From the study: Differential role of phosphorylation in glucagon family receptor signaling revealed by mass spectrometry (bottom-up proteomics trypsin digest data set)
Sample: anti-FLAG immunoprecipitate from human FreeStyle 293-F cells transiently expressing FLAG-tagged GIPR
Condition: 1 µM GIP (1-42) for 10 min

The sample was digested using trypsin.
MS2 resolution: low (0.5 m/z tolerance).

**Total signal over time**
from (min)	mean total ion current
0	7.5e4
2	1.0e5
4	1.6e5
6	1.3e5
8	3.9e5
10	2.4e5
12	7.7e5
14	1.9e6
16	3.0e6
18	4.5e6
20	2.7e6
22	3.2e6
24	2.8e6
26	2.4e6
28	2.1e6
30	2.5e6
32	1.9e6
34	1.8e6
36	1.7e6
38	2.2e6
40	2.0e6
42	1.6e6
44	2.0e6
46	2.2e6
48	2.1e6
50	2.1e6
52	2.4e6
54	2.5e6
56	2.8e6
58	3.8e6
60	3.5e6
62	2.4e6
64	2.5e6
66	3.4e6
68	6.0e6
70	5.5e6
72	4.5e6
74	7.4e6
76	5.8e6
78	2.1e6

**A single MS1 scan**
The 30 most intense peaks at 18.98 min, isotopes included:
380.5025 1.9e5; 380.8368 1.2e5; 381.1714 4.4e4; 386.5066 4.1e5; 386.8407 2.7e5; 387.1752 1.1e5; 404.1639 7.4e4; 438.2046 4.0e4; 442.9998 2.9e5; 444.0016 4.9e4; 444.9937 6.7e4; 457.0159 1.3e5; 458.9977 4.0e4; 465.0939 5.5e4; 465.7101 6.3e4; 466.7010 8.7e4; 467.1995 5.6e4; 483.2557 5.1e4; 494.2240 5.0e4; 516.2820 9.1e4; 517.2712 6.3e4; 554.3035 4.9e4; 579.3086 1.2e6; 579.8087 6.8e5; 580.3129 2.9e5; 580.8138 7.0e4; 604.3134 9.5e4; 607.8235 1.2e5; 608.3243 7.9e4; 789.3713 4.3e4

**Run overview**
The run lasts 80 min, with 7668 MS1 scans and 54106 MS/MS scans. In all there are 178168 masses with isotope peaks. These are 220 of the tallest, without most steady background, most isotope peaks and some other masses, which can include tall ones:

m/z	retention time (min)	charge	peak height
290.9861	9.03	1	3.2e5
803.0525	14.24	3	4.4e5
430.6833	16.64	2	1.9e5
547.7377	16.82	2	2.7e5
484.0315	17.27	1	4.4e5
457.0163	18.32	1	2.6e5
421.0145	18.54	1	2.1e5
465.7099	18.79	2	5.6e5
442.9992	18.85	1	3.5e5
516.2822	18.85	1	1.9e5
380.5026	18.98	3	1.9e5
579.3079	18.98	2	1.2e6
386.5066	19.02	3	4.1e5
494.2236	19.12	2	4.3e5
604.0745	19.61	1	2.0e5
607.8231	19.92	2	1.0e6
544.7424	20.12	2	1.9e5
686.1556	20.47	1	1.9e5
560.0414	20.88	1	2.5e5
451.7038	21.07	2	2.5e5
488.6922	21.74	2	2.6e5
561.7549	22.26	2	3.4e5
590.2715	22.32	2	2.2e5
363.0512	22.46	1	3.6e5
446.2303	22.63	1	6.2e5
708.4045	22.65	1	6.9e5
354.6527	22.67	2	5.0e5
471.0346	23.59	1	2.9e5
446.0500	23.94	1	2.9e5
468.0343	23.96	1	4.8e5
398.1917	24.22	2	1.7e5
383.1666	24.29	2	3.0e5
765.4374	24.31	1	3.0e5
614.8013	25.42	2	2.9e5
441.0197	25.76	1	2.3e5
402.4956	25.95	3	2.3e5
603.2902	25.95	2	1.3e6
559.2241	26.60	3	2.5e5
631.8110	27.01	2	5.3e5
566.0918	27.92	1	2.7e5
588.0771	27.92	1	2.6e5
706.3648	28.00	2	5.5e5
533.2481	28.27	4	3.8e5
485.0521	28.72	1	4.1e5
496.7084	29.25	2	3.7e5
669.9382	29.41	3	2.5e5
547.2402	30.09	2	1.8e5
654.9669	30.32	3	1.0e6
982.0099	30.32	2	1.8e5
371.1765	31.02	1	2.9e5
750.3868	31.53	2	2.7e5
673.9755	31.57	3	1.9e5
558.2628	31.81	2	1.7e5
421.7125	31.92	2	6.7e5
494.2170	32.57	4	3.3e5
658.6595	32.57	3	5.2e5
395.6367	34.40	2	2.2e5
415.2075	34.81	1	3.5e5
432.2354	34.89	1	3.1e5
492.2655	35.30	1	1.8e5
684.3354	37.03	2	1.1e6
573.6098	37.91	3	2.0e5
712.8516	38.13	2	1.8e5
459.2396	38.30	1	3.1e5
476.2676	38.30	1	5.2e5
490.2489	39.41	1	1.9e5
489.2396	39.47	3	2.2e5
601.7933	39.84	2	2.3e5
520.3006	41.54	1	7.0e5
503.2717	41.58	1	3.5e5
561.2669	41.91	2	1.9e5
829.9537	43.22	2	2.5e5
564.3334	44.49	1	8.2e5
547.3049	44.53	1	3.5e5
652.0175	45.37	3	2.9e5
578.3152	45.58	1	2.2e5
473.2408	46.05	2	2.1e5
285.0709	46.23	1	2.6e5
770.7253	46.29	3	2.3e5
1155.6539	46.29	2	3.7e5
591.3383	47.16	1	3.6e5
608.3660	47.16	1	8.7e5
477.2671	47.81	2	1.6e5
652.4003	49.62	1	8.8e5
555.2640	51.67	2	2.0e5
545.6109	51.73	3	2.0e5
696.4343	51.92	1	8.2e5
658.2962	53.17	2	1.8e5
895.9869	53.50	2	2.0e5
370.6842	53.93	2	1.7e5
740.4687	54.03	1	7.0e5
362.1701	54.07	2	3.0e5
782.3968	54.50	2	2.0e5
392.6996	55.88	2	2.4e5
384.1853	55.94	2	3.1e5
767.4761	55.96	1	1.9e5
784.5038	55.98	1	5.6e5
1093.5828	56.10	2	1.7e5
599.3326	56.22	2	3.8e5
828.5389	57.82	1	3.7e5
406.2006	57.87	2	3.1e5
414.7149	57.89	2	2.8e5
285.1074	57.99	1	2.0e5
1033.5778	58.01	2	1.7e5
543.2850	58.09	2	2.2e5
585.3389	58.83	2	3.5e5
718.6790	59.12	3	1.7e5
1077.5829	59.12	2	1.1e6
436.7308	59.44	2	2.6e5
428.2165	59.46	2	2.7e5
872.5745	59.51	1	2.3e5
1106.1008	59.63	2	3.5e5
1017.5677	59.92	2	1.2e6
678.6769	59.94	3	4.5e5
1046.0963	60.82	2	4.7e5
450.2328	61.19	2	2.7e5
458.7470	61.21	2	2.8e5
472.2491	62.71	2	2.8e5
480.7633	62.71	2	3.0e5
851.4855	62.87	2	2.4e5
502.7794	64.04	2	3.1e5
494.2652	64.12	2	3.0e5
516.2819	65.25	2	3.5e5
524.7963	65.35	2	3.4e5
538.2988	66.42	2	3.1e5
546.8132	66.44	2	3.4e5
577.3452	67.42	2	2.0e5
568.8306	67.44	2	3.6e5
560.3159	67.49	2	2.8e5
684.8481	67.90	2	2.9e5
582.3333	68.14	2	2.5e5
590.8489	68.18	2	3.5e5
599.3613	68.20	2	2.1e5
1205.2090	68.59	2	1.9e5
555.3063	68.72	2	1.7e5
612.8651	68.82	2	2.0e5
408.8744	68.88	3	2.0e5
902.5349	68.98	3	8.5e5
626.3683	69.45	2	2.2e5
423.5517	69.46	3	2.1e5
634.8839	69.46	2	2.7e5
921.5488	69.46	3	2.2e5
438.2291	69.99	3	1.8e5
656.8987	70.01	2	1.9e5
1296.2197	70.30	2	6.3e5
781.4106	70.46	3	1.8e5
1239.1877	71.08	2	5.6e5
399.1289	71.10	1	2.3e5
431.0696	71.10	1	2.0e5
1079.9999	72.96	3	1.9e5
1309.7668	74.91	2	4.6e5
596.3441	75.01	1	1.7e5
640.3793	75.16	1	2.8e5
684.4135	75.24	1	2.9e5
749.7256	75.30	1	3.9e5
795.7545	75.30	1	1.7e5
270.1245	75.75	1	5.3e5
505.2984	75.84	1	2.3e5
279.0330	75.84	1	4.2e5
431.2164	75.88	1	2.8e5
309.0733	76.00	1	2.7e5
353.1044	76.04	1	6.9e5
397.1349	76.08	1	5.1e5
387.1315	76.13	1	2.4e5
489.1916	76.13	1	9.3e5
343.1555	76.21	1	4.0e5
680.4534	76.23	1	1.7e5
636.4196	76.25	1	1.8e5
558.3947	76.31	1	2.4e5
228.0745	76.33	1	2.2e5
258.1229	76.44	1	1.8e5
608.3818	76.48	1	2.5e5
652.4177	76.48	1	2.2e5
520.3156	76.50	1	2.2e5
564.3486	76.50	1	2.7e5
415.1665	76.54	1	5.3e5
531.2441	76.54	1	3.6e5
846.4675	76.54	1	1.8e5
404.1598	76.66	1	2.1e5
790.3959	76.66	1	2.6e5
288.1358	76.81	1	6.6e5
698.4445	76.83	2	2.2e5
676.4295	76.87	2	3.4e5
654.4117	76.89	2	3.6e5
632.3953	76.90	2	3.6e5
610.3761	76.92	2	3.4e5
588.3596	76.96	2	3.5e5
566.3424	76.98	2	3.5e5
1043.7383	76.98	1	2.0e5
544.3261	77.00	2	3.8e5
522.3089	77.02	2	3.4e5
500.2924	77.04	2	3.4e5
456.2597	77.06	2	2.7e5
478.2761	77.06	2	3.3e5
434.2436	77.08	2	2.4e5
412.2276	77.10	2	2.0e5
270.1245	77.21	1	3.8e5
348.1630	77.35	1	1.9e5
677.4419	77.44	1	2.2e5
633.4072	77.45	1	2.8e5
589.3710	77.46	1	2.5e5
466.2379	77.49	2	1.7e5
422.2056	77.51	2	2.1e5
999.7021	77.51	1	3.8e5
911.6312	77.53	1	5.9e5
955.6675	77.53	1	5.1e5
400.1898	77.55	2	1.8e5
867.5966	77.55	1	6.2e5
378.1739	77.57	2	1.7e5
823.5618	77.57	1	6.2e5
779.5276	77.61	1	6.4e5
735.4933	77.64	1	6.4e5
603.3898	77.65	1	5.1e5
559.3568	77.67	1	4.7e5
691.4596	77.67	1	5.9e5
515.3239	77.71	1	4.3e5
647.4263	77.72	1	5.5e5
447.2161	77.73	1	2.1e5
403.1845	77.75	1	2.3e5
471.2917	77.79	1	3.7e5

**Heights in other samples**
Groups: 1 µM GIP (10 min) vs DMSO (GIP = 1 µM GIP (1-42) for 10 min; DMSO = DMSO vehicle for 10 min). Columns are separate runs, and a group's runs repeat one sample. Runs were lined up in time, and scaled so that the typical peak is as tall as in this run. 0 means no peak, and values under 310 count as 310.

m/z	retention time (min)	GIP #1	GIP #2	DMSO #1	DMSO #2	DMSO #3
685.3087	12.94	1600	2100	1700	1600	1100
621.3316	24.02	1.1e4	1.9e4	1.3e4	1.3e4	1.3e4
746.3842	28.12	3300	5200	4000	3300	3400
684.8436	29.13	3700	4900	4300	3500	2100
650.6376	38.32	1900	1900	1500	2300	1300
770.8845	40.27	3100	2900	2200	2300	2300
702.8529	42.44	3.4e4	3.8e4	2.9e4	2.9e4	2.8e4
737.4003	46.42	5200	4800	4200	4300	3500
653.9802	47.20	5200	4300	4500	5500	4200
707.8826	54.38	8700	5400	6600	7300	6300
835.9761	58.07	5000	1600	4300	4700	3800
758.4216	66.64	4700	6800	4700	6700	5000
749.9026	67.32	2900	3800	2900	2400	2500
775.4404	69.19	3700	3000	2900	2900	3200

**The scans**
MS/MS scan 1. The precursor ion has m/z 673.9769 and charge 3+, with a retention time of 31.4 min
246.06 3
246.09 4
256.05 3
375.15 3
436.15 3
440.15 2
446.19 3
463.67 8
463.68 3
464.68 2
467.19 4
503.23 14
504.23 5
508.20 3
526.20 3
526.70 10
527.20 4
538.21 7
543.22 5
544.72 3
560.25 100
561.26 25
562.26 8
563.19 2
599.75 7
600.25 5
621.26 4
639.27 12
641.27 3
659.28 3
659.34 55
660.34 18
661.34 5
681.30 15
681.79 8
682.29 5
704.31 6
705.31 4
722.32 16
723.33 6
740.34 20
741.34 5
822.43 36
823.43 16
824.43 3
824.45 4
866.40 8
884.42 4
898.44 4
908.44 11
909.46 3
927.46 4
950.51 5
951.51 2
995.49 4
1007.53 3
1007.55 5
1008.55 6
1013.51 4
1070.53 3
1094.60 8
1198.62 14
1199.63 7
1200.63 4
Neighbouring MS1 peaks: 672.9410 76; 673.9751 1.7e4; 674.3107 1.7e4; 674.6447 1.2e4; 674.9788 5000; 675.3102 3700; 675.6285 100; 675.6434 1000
Fragment matches:
246.09 y2
375.15 y3
446.19 y4
503.23 y5
560.25 y6
659.34 y7
822.43 y8
950.51 y9
1007.55 y10
1094.60 y11
467.19 b4
538.21 b5
639.27 b6
740.34 b7
463.67 b8²⁺
1013.51 b9
1070.53 b10
1198.62 b11
599.75 b11²⁺
681.30 b12²⁺
543.22 y6-NH3
621.26 b6-H2O
908.44 b8-H2O
526.70 b10-H2O²⁺
898.44 a8
561.26 y6 iso1
660.34 y7 iso1
741.34 b7 iso1
951.51 y9 iso1
1199.63 b11 iso1
Top hit: (+57.02)-NAHSATTWSGQYVGGAEAR [70%]; alternatively other [30%]

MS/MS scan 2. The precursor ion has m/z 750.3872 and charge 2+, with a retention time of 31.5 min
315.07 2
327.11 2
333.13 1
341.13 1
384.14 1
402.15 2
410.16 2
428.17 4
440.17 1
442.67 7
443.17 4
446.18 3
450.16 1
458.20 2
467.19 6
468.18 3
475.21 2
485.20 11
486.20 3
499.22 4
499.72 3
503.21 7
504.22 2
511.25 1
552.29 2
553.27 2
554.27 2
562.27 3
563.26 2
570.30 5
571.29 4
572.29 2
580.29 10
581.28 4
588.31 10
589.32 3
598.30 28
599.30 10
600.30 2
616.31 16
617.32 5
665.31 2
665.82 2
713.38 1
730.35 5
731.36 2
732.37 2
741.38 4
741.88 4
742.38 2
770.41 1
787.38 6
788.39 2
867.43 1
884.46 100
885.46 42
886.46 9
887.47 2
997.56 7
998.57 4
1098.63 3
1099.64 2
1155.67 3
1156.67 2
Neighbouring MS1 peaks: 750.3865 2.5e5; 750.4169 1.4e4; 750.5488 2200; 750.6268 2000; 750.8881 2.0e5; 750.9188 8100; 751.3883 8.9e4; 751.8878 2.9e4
Fragment matches:
730.35 y7
787.38 y8
884.46 y9
442.67 y9²⁺
997.56 y10
499.22 y10²⁺
1098.63 y11
1155.67 y12
665.31 y14²⁺
503.21 b6
616.31 b7
485.20 b6-H2O
598.30 b7-H2O
475.21 a6
588.31 a7
741.38 precursor-H2O²⁺
504.22 b6 iso1
599.30 b7-H2O iso1
617.32 b7 iso1
731.36 y7 iso1
788.39 y8 iso1
885.46 y9 iso1
998.57 y10 iso1
1099.64 y11 iso1
1156.67 y12 iso1
Top hit: GLSSGTLPGPGNEASR [99%]

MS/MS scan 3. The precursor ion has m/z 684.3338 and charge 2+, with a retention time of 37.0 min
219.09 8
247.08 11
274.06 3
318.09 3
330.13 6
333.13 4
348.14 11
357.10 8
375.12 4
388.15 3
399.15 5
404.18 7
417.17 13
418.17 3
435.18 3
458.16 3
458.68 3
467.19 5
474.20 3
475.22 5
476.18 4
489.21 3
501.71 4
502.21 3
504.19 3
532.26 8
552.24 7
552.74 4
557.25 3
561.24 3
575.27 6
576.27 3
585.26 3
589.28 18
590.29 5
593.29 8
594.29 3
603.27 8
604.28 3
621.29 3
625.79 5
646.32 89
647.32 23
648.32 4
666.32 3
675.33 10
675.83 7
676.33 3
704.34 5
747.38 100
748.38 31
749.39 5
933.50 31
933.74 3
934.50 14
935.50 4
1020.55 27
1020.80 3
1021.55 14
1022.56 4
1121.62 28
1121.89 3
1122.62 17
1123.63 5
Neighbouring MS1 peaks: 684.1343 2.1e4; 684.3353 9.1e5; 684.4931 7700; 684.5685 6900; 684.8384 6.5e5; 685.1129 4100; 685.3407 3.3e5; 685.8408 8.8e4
Fragment matches:
333.13 y3
404.18 y4
475.22 y5
532.26 y6
589.28 y7
646.32 y8
747.38 y9
933.50 y10
467.19 y10²⁺
1020.55 y11
1121.62 y12
561.24 y12²⁺
247.08 b2
348.14 b3
435.18 b4
621.29 b5
330.13 b3-H2O
417.17 b4-H2O
603.27 b5-H2O
704.34 b6-H2O
219.09 a2
593.29 a5
675.33 precursor-H2O²⁺
418.17 b4-H2O iso1
590.29 y7 iso1
647.32 y8 iso1
748.38 y9 iso1
Top hit: VFTSWTGGGAAASR [99%]

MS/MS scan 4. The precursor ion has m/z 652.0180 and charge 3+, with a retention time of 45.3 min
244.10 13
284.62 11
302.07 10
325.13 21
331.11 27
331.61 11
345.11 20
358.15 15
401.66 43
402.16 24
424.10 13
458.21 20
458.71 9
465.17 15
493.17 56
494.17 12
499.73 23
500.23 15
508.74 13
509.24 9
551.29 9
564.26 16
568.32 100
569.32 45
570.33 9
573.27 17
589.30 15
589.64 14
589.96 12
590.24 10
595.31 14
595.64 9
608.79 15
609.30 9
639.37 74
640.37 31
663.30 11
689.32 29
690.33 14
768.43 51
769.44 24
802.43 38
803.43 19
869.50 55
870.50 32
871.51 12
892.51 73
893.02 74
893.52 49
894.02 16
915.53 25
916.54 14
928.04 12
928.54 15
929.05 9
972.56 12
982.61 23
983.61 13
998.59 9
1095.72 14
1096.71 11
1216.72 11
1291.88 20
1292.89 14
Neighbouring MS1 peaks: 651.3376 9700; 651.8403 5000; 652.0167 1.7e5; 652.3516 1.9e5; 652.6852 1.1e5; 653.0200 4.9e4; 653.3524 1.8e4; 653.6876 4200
Fragment matches:
244.10 y2
358.15 y3
568.32 y5
639.37 y6
768.43 y7
869.50 y8
982.61 y9
1095.72 y10
1291.88 y12
892.51 y16²⁺
595.64 y16³⁺
928.04 y17²⁺
663.30 b6
972.56 b9
551.29 y5-NH3
569.32 y5 iso1
640.37 y6 iso1
769.44 y7 iso1
870.50 y8 iso1
983.61 y9 iso1
1096.71 y10 iso1
1292.89 y12 iso1
Top hit: VAPEEHPVLLTEAPLNPK [99%]

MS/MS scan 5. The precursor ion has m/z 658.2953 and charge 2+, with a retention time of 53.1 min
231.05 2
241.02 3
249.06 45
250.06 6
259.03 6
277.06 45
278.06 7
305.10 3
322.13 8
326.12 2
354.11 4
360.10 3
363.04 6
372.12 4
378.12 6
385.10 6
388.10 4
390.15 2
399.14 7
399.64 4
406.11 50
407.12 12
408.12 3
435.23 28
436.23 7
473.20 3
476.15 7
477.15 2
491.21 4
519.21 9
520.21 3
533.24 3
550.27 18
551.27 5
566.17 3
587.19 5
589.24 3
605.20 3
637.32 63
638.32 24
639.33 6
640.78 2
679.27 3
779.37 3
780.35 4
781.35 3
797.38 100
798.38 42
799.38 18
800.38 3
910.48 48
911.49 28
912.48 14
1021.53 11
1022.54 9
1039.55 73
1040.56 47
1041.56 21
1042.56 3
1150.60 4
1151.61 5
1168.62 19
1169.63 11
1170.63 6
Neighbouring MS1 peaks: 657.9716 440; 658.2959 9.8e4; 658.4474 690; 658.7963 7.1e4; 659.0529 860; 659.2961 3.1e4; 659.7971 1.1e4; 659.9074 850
Fragment matches:
322.13 y2
435.23 y3
550.27 y4
637.32 y5
797.38 y6
399.14 y6²⁺
910.48 y7
1039.55 y8
1168.62 y9
277.06 b2
406.11 b3
519.21 b4
679.27 b5
305.10 y2-NH3
533.24 y4-NH3
779.37 y6-H2O
780.35 y6-NH3
1021.53 y8-H2O
259.03 b2-H2O
388.10 b3-H2O
249.06 a2
378.12 a3
491.21 a4
407.12 b3 iso1
436.23 y3 iso1
551.27 y4 iso1
638.32 y5 iso1
781.35 y6-NH3 iso1
798.38 y6 iso1
911.49 y7 iso1
1040.56 y8 iso1
1169.63 y9 iso1
Top hit: FEELC(+57.02)SDLFR [99%]

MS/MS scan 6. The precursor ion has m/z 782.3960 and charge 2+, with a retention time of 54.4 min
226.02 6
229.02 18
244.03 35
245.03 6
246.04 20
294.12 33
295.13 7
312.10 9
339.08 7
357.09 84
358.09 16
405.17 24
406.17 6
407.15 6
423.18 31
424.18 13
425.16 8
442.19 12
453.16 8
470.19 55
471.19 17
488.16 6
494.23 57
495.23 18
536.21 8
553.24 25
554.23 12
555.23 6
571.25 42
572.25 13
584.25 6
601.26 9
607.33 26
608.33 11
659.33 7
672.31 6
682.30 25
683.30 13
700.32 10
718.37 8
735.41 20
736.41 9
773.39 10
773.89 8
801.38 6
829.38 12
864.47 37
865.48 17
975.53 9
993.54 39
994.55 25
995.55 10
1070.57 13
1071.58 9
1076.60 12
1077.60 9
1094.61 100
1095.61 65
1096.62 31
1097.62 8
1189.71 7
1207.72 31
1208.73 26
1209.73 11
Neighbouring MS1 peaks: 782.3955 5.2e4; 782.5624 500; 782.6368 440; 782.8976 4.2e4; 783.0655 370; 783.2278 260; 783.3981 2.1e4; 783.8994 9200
Fragment matches:
294.12 y2
423.18 y3
494.23 y4
607.33 y5
735.41 y6
864.47 y7
993.54 y8
1094.61 y9
1207.72 y10
229.02 b2
357.09 b3
470.19 b4
571.25 b5
700.32 b6
829.38 b7
1070.57 b9
405.17 y3-H2O
718.37 y6-NH3
488.16 y8-H2O²⁺
1189.71 y10-H2O
659.33 y11-H2O²⁺
339.08 b3-H2O
453.16 b4-NH3
553.24 b5-H2O
682.30 b6-H2O
442.19 a4
672.31 a6
801.38 a7
773.39 precursor-H2O²⁺
358.09 b3 iso1
471.19 b4 iso1
495.23 y4 iso1
572.25 b5 iso1
608.33 y5 iso1
736.41 y6 iso1
865.48 y7 iso1
994.55 y8 iso1
1071.58 b9 iso1
1095.61 y9 iso1
1208.73 y10 iso1
Top hit: (+42.01)-ADQLTEEQIAEFK [99%]

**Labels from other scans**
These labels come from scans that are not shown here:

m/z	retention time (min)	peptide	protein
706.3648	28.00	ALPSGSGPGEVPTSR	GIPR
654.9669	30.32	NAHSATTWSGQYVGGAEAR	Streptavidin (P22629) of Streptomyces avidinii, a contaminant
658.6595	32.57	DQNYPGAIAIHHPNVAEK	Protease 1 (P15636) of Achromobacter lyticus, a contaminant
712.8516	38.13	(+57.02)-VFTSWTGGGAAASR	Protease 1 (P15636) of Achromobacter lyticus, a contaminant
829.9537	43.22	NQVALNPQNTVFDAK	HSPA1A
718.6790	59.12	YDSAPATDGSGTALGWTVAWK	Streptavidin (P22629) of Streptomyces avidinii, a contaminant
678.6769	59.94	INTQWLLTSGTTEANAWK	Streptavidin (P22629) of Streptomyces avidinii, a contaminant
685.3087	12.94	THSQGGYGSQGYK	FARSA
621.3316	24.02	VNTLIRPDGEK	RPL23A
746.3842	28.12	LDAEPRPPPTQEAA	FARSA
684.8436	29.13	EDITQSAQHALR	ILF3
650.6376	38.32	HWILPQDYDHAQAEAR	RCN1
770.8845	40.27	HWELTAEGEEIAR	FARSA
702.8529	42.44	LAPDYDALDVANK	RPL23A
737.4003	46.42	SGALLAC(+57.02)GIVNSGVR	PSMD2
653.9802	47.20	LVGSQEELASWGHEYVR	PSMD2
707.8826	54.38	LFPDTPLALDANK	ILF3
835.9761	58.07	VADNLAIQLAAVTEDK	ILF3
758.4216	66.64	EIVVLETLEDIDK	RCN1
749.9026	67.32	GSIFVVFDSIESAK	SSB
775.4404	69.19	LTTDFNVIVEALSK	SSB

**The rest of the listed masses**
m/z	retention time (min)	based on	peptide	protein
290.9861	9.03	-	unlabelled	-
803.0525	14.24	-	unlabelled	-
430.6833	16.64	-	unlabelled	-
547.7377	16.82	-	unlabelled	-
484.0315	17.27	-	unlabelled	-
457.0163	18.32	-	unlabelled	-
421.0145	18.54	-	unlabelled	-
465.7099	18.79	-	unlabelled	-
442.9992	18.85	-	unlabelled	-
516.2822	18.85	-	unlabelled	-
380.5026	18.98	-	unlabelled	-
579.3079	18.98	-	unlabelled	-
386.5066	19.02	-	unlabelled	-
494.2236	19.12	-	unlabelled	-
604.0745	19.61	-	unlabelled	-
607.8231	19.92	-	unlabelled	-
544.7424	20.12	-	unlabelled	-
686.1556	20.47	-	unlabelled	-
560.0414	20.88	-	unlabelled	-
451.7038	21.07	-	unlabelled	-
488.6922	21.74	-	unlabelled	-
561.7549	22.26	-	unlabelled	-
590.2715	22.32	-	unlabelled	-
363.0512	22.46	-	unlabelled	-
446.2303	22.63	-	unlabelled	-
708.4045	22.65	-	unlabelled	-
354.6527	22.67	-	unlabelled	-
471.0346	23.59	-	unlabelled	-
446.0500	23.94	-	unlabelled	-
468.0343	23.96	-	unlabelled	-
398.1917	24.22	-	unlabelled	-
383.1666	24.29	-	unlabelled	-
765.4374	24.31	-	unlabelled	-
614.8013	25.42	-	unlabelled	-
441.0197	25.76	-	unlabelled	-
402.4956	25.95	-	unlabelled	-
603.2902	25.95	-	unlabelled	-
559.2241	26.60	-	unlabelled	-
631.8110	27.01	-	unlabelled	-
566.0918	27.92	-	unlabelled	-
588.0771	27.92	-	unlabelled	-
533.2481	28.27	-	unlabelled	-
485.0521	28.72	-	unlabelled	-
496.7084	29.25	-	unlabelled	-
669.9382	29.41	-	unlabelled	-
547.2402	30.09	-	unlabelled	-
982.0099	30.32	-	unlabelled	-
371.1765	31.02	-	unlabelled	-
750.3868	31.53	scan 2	GLSSGTLPGPGNEASR	GIPR
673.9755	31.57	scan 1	(+57.02)-NAHSATTWSGQYVGGAEAR (uncertain)	Streptavidin (P22629) of Streptomyces avidinii, a contaminant, if the peptide is right
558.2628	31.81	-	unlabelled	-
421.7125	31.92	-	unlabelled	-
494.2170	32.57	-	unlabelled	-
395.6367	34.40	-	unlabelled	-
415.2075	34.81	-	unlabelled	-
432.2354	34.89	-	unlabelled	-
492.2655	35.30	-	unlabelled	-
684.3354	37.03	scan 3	VFTSWTGGGAAASR	Protease 1 (P15636) of Achromobacter lyticus, a contaminant
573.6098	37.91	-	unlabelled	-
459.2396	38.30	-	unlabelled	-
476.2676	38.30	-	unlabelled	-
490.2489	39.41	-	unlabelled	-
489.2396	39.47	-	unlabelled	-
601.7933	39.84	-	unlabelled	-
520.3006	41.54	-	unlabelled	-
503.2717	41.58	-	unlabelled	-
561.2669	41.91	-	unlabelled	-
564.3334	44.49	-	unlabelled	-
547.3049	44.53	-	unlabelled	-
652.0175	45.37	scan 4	VAPEEHPVLLTEAPLNPK	ACTG1 (or a close relative)
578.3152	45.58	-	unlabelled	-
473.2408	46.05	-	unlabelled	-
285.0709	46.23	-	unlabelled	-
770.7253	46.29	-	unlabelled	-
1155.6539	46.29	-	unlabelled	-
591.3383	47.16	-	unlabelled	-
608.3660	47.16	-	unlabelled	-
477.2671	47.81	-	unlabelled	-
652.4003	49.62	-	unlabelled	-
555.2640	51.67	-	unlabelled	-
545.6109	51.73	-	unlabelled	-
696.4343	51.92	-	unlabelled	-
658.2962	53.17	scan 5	FEELC(+57.02)SDLFR	HSPA1A (or a close relative)
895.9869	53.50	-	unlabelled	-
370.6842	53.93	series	probably a PEG-type polymer or detergent, one of a series with steps of C2H4O	-
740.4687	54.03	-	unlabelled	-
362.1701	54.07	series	probably a PEG-type polymer or detergent, one of a series with steps of C2H4O	-
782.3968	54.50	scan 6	(+42.01)-ADQLTEEQIAEFK	CALM1
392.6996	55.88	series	probably a PEG-type polymer or detergent, one of a series with steps of C2H4O	-
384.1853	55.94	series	probably a PEG-type polymer or detergent, one of a series with steps of C2H4O	-
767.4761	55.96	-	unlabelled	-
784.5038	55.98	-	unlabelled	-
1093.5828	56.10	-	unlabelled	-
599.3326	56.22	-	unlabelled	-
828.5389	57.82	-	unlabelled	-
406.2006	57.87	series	probably a PEG-type polymer or detergent, one of a series with steps of C2H4O	-
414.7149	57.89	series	probably a PEG-type polymer or detergent, one of a series with steps of C2H4O	-
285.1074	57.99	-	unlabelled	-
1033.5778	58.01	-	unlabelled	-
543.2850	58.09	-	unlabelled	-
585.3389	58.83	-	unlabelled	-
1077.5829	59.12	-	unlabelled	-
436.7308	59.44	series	probably a PEG-type polymer or detergent, one of a series with steps of C2H4O	-
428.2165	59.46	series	probably a PEG-type polymer or detergent, one of a series with steps of C2H4O	-
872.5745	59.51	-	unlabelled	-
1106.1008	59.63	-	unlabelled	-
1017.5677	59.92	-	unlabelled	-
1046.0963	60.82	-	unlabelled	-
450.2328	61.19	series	probably a PEG-type polymer or detergent, one of a series with steps of C2H4O	-
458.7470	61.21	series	probably a PEG-type polymer or detergent, one of a series with steps of C2H4O	-
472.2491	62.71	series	probably a PEG-type polymer or detergent, one of a series with steps of C2H4O	-
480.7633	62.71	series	probably a PEG-type polymer or detergent, one of a series with steps of C2H4O	-
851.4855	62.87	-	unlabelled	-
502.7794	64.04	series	probably a PEG-type polymer or detergent, one of a series with steps of C2H4O	-
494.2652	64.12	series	probably a PEG-type polymer or detergent, one of a series with steps of C2H4O	-
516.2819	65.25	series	probably a PEG-type polymer or detergent, one of a series with steps of C2H4O	-
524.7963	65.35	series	probably a PEG-type polymer or detergent, one of a series with steps of C2H4O	-
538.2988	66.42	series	probably a PEG-type polymer or detergent, one of a series with steps of C2H4O	-
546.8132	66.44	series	probably a PEG-type polymer or detergent, one of a series with steps of C2H4O	-
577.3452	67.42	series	probably a PEG-type polymer or detergent, one of a series with steps of C2H4O	-
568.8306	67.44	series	probably a PEG-type polymer or detergent, one of a series with steps of C2H4O	-
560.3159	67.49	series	probably a PEG-type polymer or detergent, one of a series with steps of C2H4O	-
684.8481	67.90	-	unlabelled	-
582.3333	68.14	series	probably a PEG-type polymer or detergent, one of a series with steps of C2H4O	-
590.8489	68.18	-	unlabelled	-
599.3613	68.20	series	probably a PEG-type polymer or detergent, one of a series with steps of C2H4O	-
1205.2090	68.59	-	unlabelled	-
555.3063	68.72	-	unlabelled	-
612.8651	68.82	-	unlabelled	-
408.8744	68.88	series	probably a PEG-type polymer or detergent, one of a series with steps of C2H4O	-
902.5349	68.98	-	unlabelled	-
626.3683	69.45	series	probably a PEG-type polymer or detergent, one of a series with steps of C2H4O	-
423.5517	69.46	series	probably a PEG-type polymer or detergent, one of a series with steps of C2H4O	-
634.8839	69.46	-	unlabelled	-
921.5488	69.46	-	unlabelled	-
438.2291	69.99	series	probably a PEG-type polymer or detergent, one of a series with steps of C2H4O	-
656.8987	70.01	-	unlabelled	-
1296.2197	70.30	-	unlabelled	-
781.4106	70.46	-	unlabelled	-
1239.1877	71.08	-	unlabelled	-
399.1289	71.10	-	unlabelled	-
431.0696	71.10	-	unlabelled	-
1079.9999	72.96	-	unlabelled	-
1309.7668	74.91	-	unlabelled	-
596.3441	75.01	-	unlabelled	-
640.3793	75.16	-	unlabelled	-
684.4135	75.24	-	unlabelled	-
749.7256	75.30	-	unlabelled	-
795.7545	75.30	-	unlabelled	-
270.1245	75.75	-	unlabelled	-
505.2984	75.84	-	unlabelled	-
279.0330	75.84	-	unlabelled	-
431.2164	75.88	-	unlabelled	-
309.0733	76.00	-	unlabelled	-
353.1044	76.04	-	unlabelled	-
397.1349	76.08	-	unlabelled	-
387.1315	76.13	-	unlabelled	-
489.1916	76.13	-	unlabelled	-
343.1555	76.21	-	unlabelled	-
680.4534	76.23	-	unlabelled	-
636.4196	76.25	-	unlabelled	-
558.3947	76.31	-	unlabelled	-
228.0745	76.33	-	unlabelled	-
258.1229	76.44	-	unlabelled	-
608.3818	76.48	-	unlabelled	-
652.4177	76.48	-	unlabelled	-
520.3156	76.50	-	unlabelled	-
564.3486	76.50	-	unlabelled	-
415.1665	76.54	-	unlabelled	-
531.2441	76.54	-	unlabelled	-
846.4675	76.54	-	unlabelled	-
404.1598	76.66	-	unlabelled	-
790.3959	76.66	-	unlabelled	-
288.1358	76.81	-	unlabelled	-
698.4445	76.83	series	probably a PEG-type polymer or detergent, one of a series with steps of C2H4O	-
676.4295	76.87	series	probably a PEG-type polymer or detergent, one of a series with steps of C2H4O	-
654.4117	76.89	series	probably a PEG-type polymer or detergent, one of a series with steps of C2H4O	-
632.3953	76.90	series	probably a PEG-type polymer or detergent, one of a series with steps of C2H4O	-
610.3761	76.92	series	probably a PEG-type polymer or detergent, one of a series with steps of C2H4O	-
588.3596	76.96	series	probably a PEG-type polymer or detergent, one of a series with steps of C2H4O	-
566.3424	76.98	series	probably a PEG-type polymer or detergent, one of a series with steps of C2H4O	-
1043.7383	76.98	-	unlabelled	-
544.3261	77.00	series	probably a PEG-type polymer or detergent, one of a series with steps of C2H4O	-
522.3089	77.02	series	probably a PEG-type polymer or detergent, one of a series with steps of C2H4O	-
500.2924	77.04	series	probably a PEG-type polymer or detergent, one of a series with steps of C2H4O	-
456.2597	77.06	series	probably a PEG-type polymer or detergent, one of a series with steps of C2H4O	-
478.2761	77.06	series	probably a PEG-type polymer or detergent, one of a series with steps of C2H4O	-
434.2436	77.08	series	probably a PEG-type polymer or detergent, one of a series with steps of C2H4O	-
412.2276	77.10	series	probably a PEG-type polymer or detergent, one of a series with steps of C2H4O	-
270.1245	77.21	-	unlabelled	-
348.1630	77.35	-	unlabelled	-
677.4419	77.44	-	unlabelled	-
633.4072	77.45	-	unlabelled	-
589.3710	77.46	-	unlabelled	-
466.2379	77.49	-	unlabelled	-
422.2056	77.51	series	probably a PEG-type polymer or detergent, one of a series with steps of C2H4O	-
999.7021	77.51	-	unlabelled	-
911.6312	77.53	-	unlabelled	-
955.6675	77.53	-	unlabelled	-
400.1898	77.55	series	probably a PEG-type polymer or detergent, one of a series with steps of C2H4O	-
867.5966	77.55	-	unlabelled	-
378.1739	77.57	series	probably a PEG-type polymer or detergent, one of a series with steps of C2H4O	-
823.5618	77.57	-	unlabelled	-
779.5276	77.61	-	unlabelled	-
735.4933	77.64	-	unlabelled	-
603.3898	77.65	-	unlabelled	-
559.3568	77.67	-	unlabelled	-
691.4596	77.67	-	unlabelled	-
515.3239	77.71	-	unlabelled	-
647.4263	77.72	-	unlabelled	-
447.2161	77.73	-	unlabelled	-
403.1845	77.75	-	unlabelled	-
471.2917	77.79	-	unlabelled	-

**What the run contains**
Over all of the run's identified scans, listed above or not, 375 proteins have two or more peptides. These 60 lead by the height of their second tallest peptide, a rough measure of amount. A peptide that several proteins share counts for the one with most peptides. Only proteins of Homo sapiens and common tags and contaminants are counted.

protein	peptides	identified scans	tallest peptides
Protease 1 (P15636, Achromobacter lyticus), a common contaminant	9	78	1.1e6 5.2e5 1.6e5
Streptavidin (P22629, Streptomyces avidinii), a common contaminant	6	136	1.0e6 4.8e5 1.7e5
Gastric inhibitory polypeptide receptor (GIPR, P48546)	12	43	5.5e5 2.7e5 1.4e5
Heat shock 70 kDa protein 1A (HSPA1A, P0DMV8)	18	77	3.0e5 2.5e5 1.8e5
Calmodulin-1 (CALM1, P0DP23)	3	7	2.0e5 1.4e5 1100
Vimentin (VIM, P08670)	17	56	1.5e5 1.3e5 1.3e5
Myosin regulatory light chain 12A (MYL12A, P19105) (or a close relative)	5	13	1.3e5 1.2e5 9500
Myosin light polypeptide 6 (MYL6, P60660)	5	18	1.4e5 8.9e4 6.3e4
Tubulin beta chain (TUBB, P07437)	13	59	1.5e5 8.4e4 5.5e4
Myosin-9 (MYH9, P35579)	49	114	9.1e4 8.0e4 5.8e4
Keratin, type II cytoskeletal 1 (KRT1, P04264), a common contaminant	16	53	1.0e5 7.3e4 7.0e4
Tubulin alpha-1B chain (TUBA1B, P68363) (or a close relative)	2	11	1.6e5 7.0e4
Lipoamide acyltransferase component of branched-chain alpha-keto acid dehydrogenase complex, mitochondrial (DBT, P11182)	6	30	8.1e4 6.4e4 5.7e4
Albumin (ALB, P02769, Bos taurus), a common contaminant	24	66	7.9e4 5.6e4 5.4e4
Methylcrotonoyl-CoA carboxylase beta chain, mitochondrial (MCCC2, Q9HCC0)	12	37	7.2e4 5.6e4 5.3e4
Dihydrolipoyllysine-residue acetyltransferase component of pyruvate dehydrogenase complex, mitochondrial (DLAT, P10515)	9	30	5.9e4 5.2e4 4.5e4
Small ribosomal subunit protein eS7 (RPS7, P62081)	4	11	5.6e4 4.1e4 2.4e4
Heterogeneous nuclear ribonucleoproteins C1/C2 (HNRNPC, P07910)	3	8	6.7e4 3.5e4 1.5e4
Propionyl-CoA carboxylase beta chain, mitochondrial (PCCB, P05166)	14	45	4.1e4 3.1e4 2.6e4
Tubulin alpha-1A chain (TUBA1A, Q71U36) (or a close relative)	7	25	4.8e4 2.8e4 2.8e4
Actin, cytoplasmic 2 (ACTG1, P63261) (or a close relative)	8	33	2.9e5 2.7e4 2.1e4
Sarcoplasmic/endoplasmic reticulum calcium ATPase 2 (ATP2A2, P16615)	17	47	2.7e4 2.4e4 2.3e4
Keratin, type I cytoskeletal 9 (KRT9, P35527), a common contaminant	6	12	3.6e4 2.4e4 2.4e4
Small ribosomal subunit protein eS10 (RPS10, P46783)	2	10	2.4e4 2.4e4
Elongation factor 1-alpha 1 (EEF1A1, P68104) (or a close relative)	5	12	2.7e4 2.2e4 1.1e4
Small ribosomal subunit protein uS7 (RPS5, P46782)	2	8	8.0e4 2.2e4
Small ribosomal subunit protein uS3 (RPS3, P23396)	5	14	2.6e4 2.1e4 1.5e4
Stress-70 protein, mitochondrial (HSPA9, P38646)	14	29	2.6e4 2.0e4 1.3e4
ATP synthase F(1) complex subunit alpha, mitochondrial (ATP5F1A, P25705)	10	26	2.5e4 2.0e4 1.6e4
Calnexin (CANX, P27824)	7	13	2.1e4 2.0e4 1.6e4
Heat shock protein HSP 90-beta (HSP90AB1, P08238)	12	22	8.6e4 1.9e4 1.7e4
Elongation factor 1-delta (EEF1D, P29692)	8	20	2.4e4 1.9e4 1.9e4
Unconventional myosin-Id (MYO1D, O94832)	21	45	4.2e4 1.8e4 1.5e4
Dolichyl-diphosphooligosaccharide--protein glycosyltransferase subunit 1 (RPN1, P04843)	14	32	2.2e4 1.8e4 1.4e4
Endoplasmic reticulum chaperone BiP (HSPA5, P11021)	11	29	2.2e4 1.8e4 1.4e4
ATP synthase F(1) complex subunit beta, mitochondrial (ATP5F1B, P06576)	11	26	1.8e4 1.7e4 1.1e4
Heterogeneous nuclear ribonucleoprotein M (HNRNPM, P52272)	6	12	2.4e4 1.7e4 9600
BAG family molecular chaperone regulator 2 (BAG2, O95816)	4	10	7.3e4 1.6e4 5300
Elongation factor 1-beta (EEF1B2, P24534)	3	7	2.0e4 1.6e4 1900
Keratin, type I cytoskeletal 10 (KRT10, P13645), a common contaminant	9	19	1.6e4 1.4e4 1.2e4
Dolichyl-diphosphooligosaccharide--protein glycosyltransferase subunit 2 (RPN2, P04844)	9	14	2.0e4 1.4e4 7900
Putative ribosomal protein uL10-like (RPLP0P6, Q8NHW5) (or a close relative)	4	13	1.7e4 1.4e4 1.3e4
Keratin, type II cytoskeletal 2 epidermal (KRT2, P35908), a common contaminant	7	12	1.5e4 1.4e4 6200
Elongation factor 1-gamma (EEF1G, P26641)	6	12	1.9e4 1.4e4 9000
Tubulin beta-4B chain (TUBB4B, P68371)	3	10	3.0e4 1.4e4 7100
Replication protein A 14 kDa subunit (RPA3, P35244)	2	3	1.6e4 1.4e4
Acetyl-CoA carboxylase 1 (ACACA, Q13085)	37	68	1.4e4 1.3e4 1.2e4
Importin-7 (IPO7, O95373)	11	20	2.0e4 1.3e4 1.1e4
Nucleolin (NCL, P19338)	5	10	1.3e4 1.3e4 9100
Proteasome subunit alpha type-5 (PSMA5, P28066)	5	10	3.8e4 1.3e4 1.1e4
DNA-dependent protein kinase catalytic subunit (PRKDC, P78527)	40	54	1.4e4 1.2e4 1.0e4
Myosin-10 (MYH10, P35580)	28	52	1.4e4 1.2e4 1.2e4
Unconventional myosin-Ib (MYO1B, O43795)	14	26	1.3e4 1.2e4 6300
Splicing factor, proline- and glutamine-rich (SFPQ, P23246)	3	8	2.6e4 1.2e4 4100
Replication protein A 70 kDa DNA-binding subunit (RPA1, P27694)	9	17	1.2e4 1.1e4 1.1e4
D-3-phosphoglycerate dehydrogenase (PHGDH, O43175)	7	17	1.1e4 1.1e4 8100
Small ribosomal subunit protein eS6 (RPS6, P62753)	3	4	1.5e4 1.1e4 2600
Large ribosomal subunit protein uL23 (RPL23A, P62750)	3	4	3.4e4 1.1e4 2900
Nucleosome assembly protein 1-like 1 (NAP1L1, P55209)	2	4	1.5e4 1.1e4
Heat shock cognate 71 kDa protein (HSPA8, P11142)	13	26	3.1e4 1.0e4 1.0e4

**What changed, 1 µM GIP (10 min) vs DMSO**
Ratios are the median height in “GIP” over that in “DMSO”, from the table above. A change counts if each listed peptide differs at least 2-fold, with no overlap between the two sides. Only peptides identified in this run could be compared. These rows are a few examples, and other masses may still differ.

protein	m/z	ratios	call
Phenylalanine--tRNA ligase alpha subunit (FARSA, Q9Y285)	746.3842, 770.8845, 685.3087	1.2, 1.3, 1.2	no clear difference
Lupus La protein (SSB, P05455)	775.4404, 749.9026	1.2, 1.3	no clear difference
Reticulocalbin-1 (RCN1, Q15293)	758.4216, 650.6376	1.1, 1.3	no clear difference
Large ribosomal subunit protein uL23 (RPL23A, P62750)	702.8529, 621.3316	1.2, 1.2	no clear difference
26S proteasome non-ATPase regulatory subunit 2 (PSMD2, Q13200)	737.4003, 653.9802	1.2, 1.1	no clear difference
Interleukin enhancer-binding factor 3 (ILF3, Q12906)	707.8826, 835.9761, 684.8436	1.1, 0.77, 1.2	no clear difference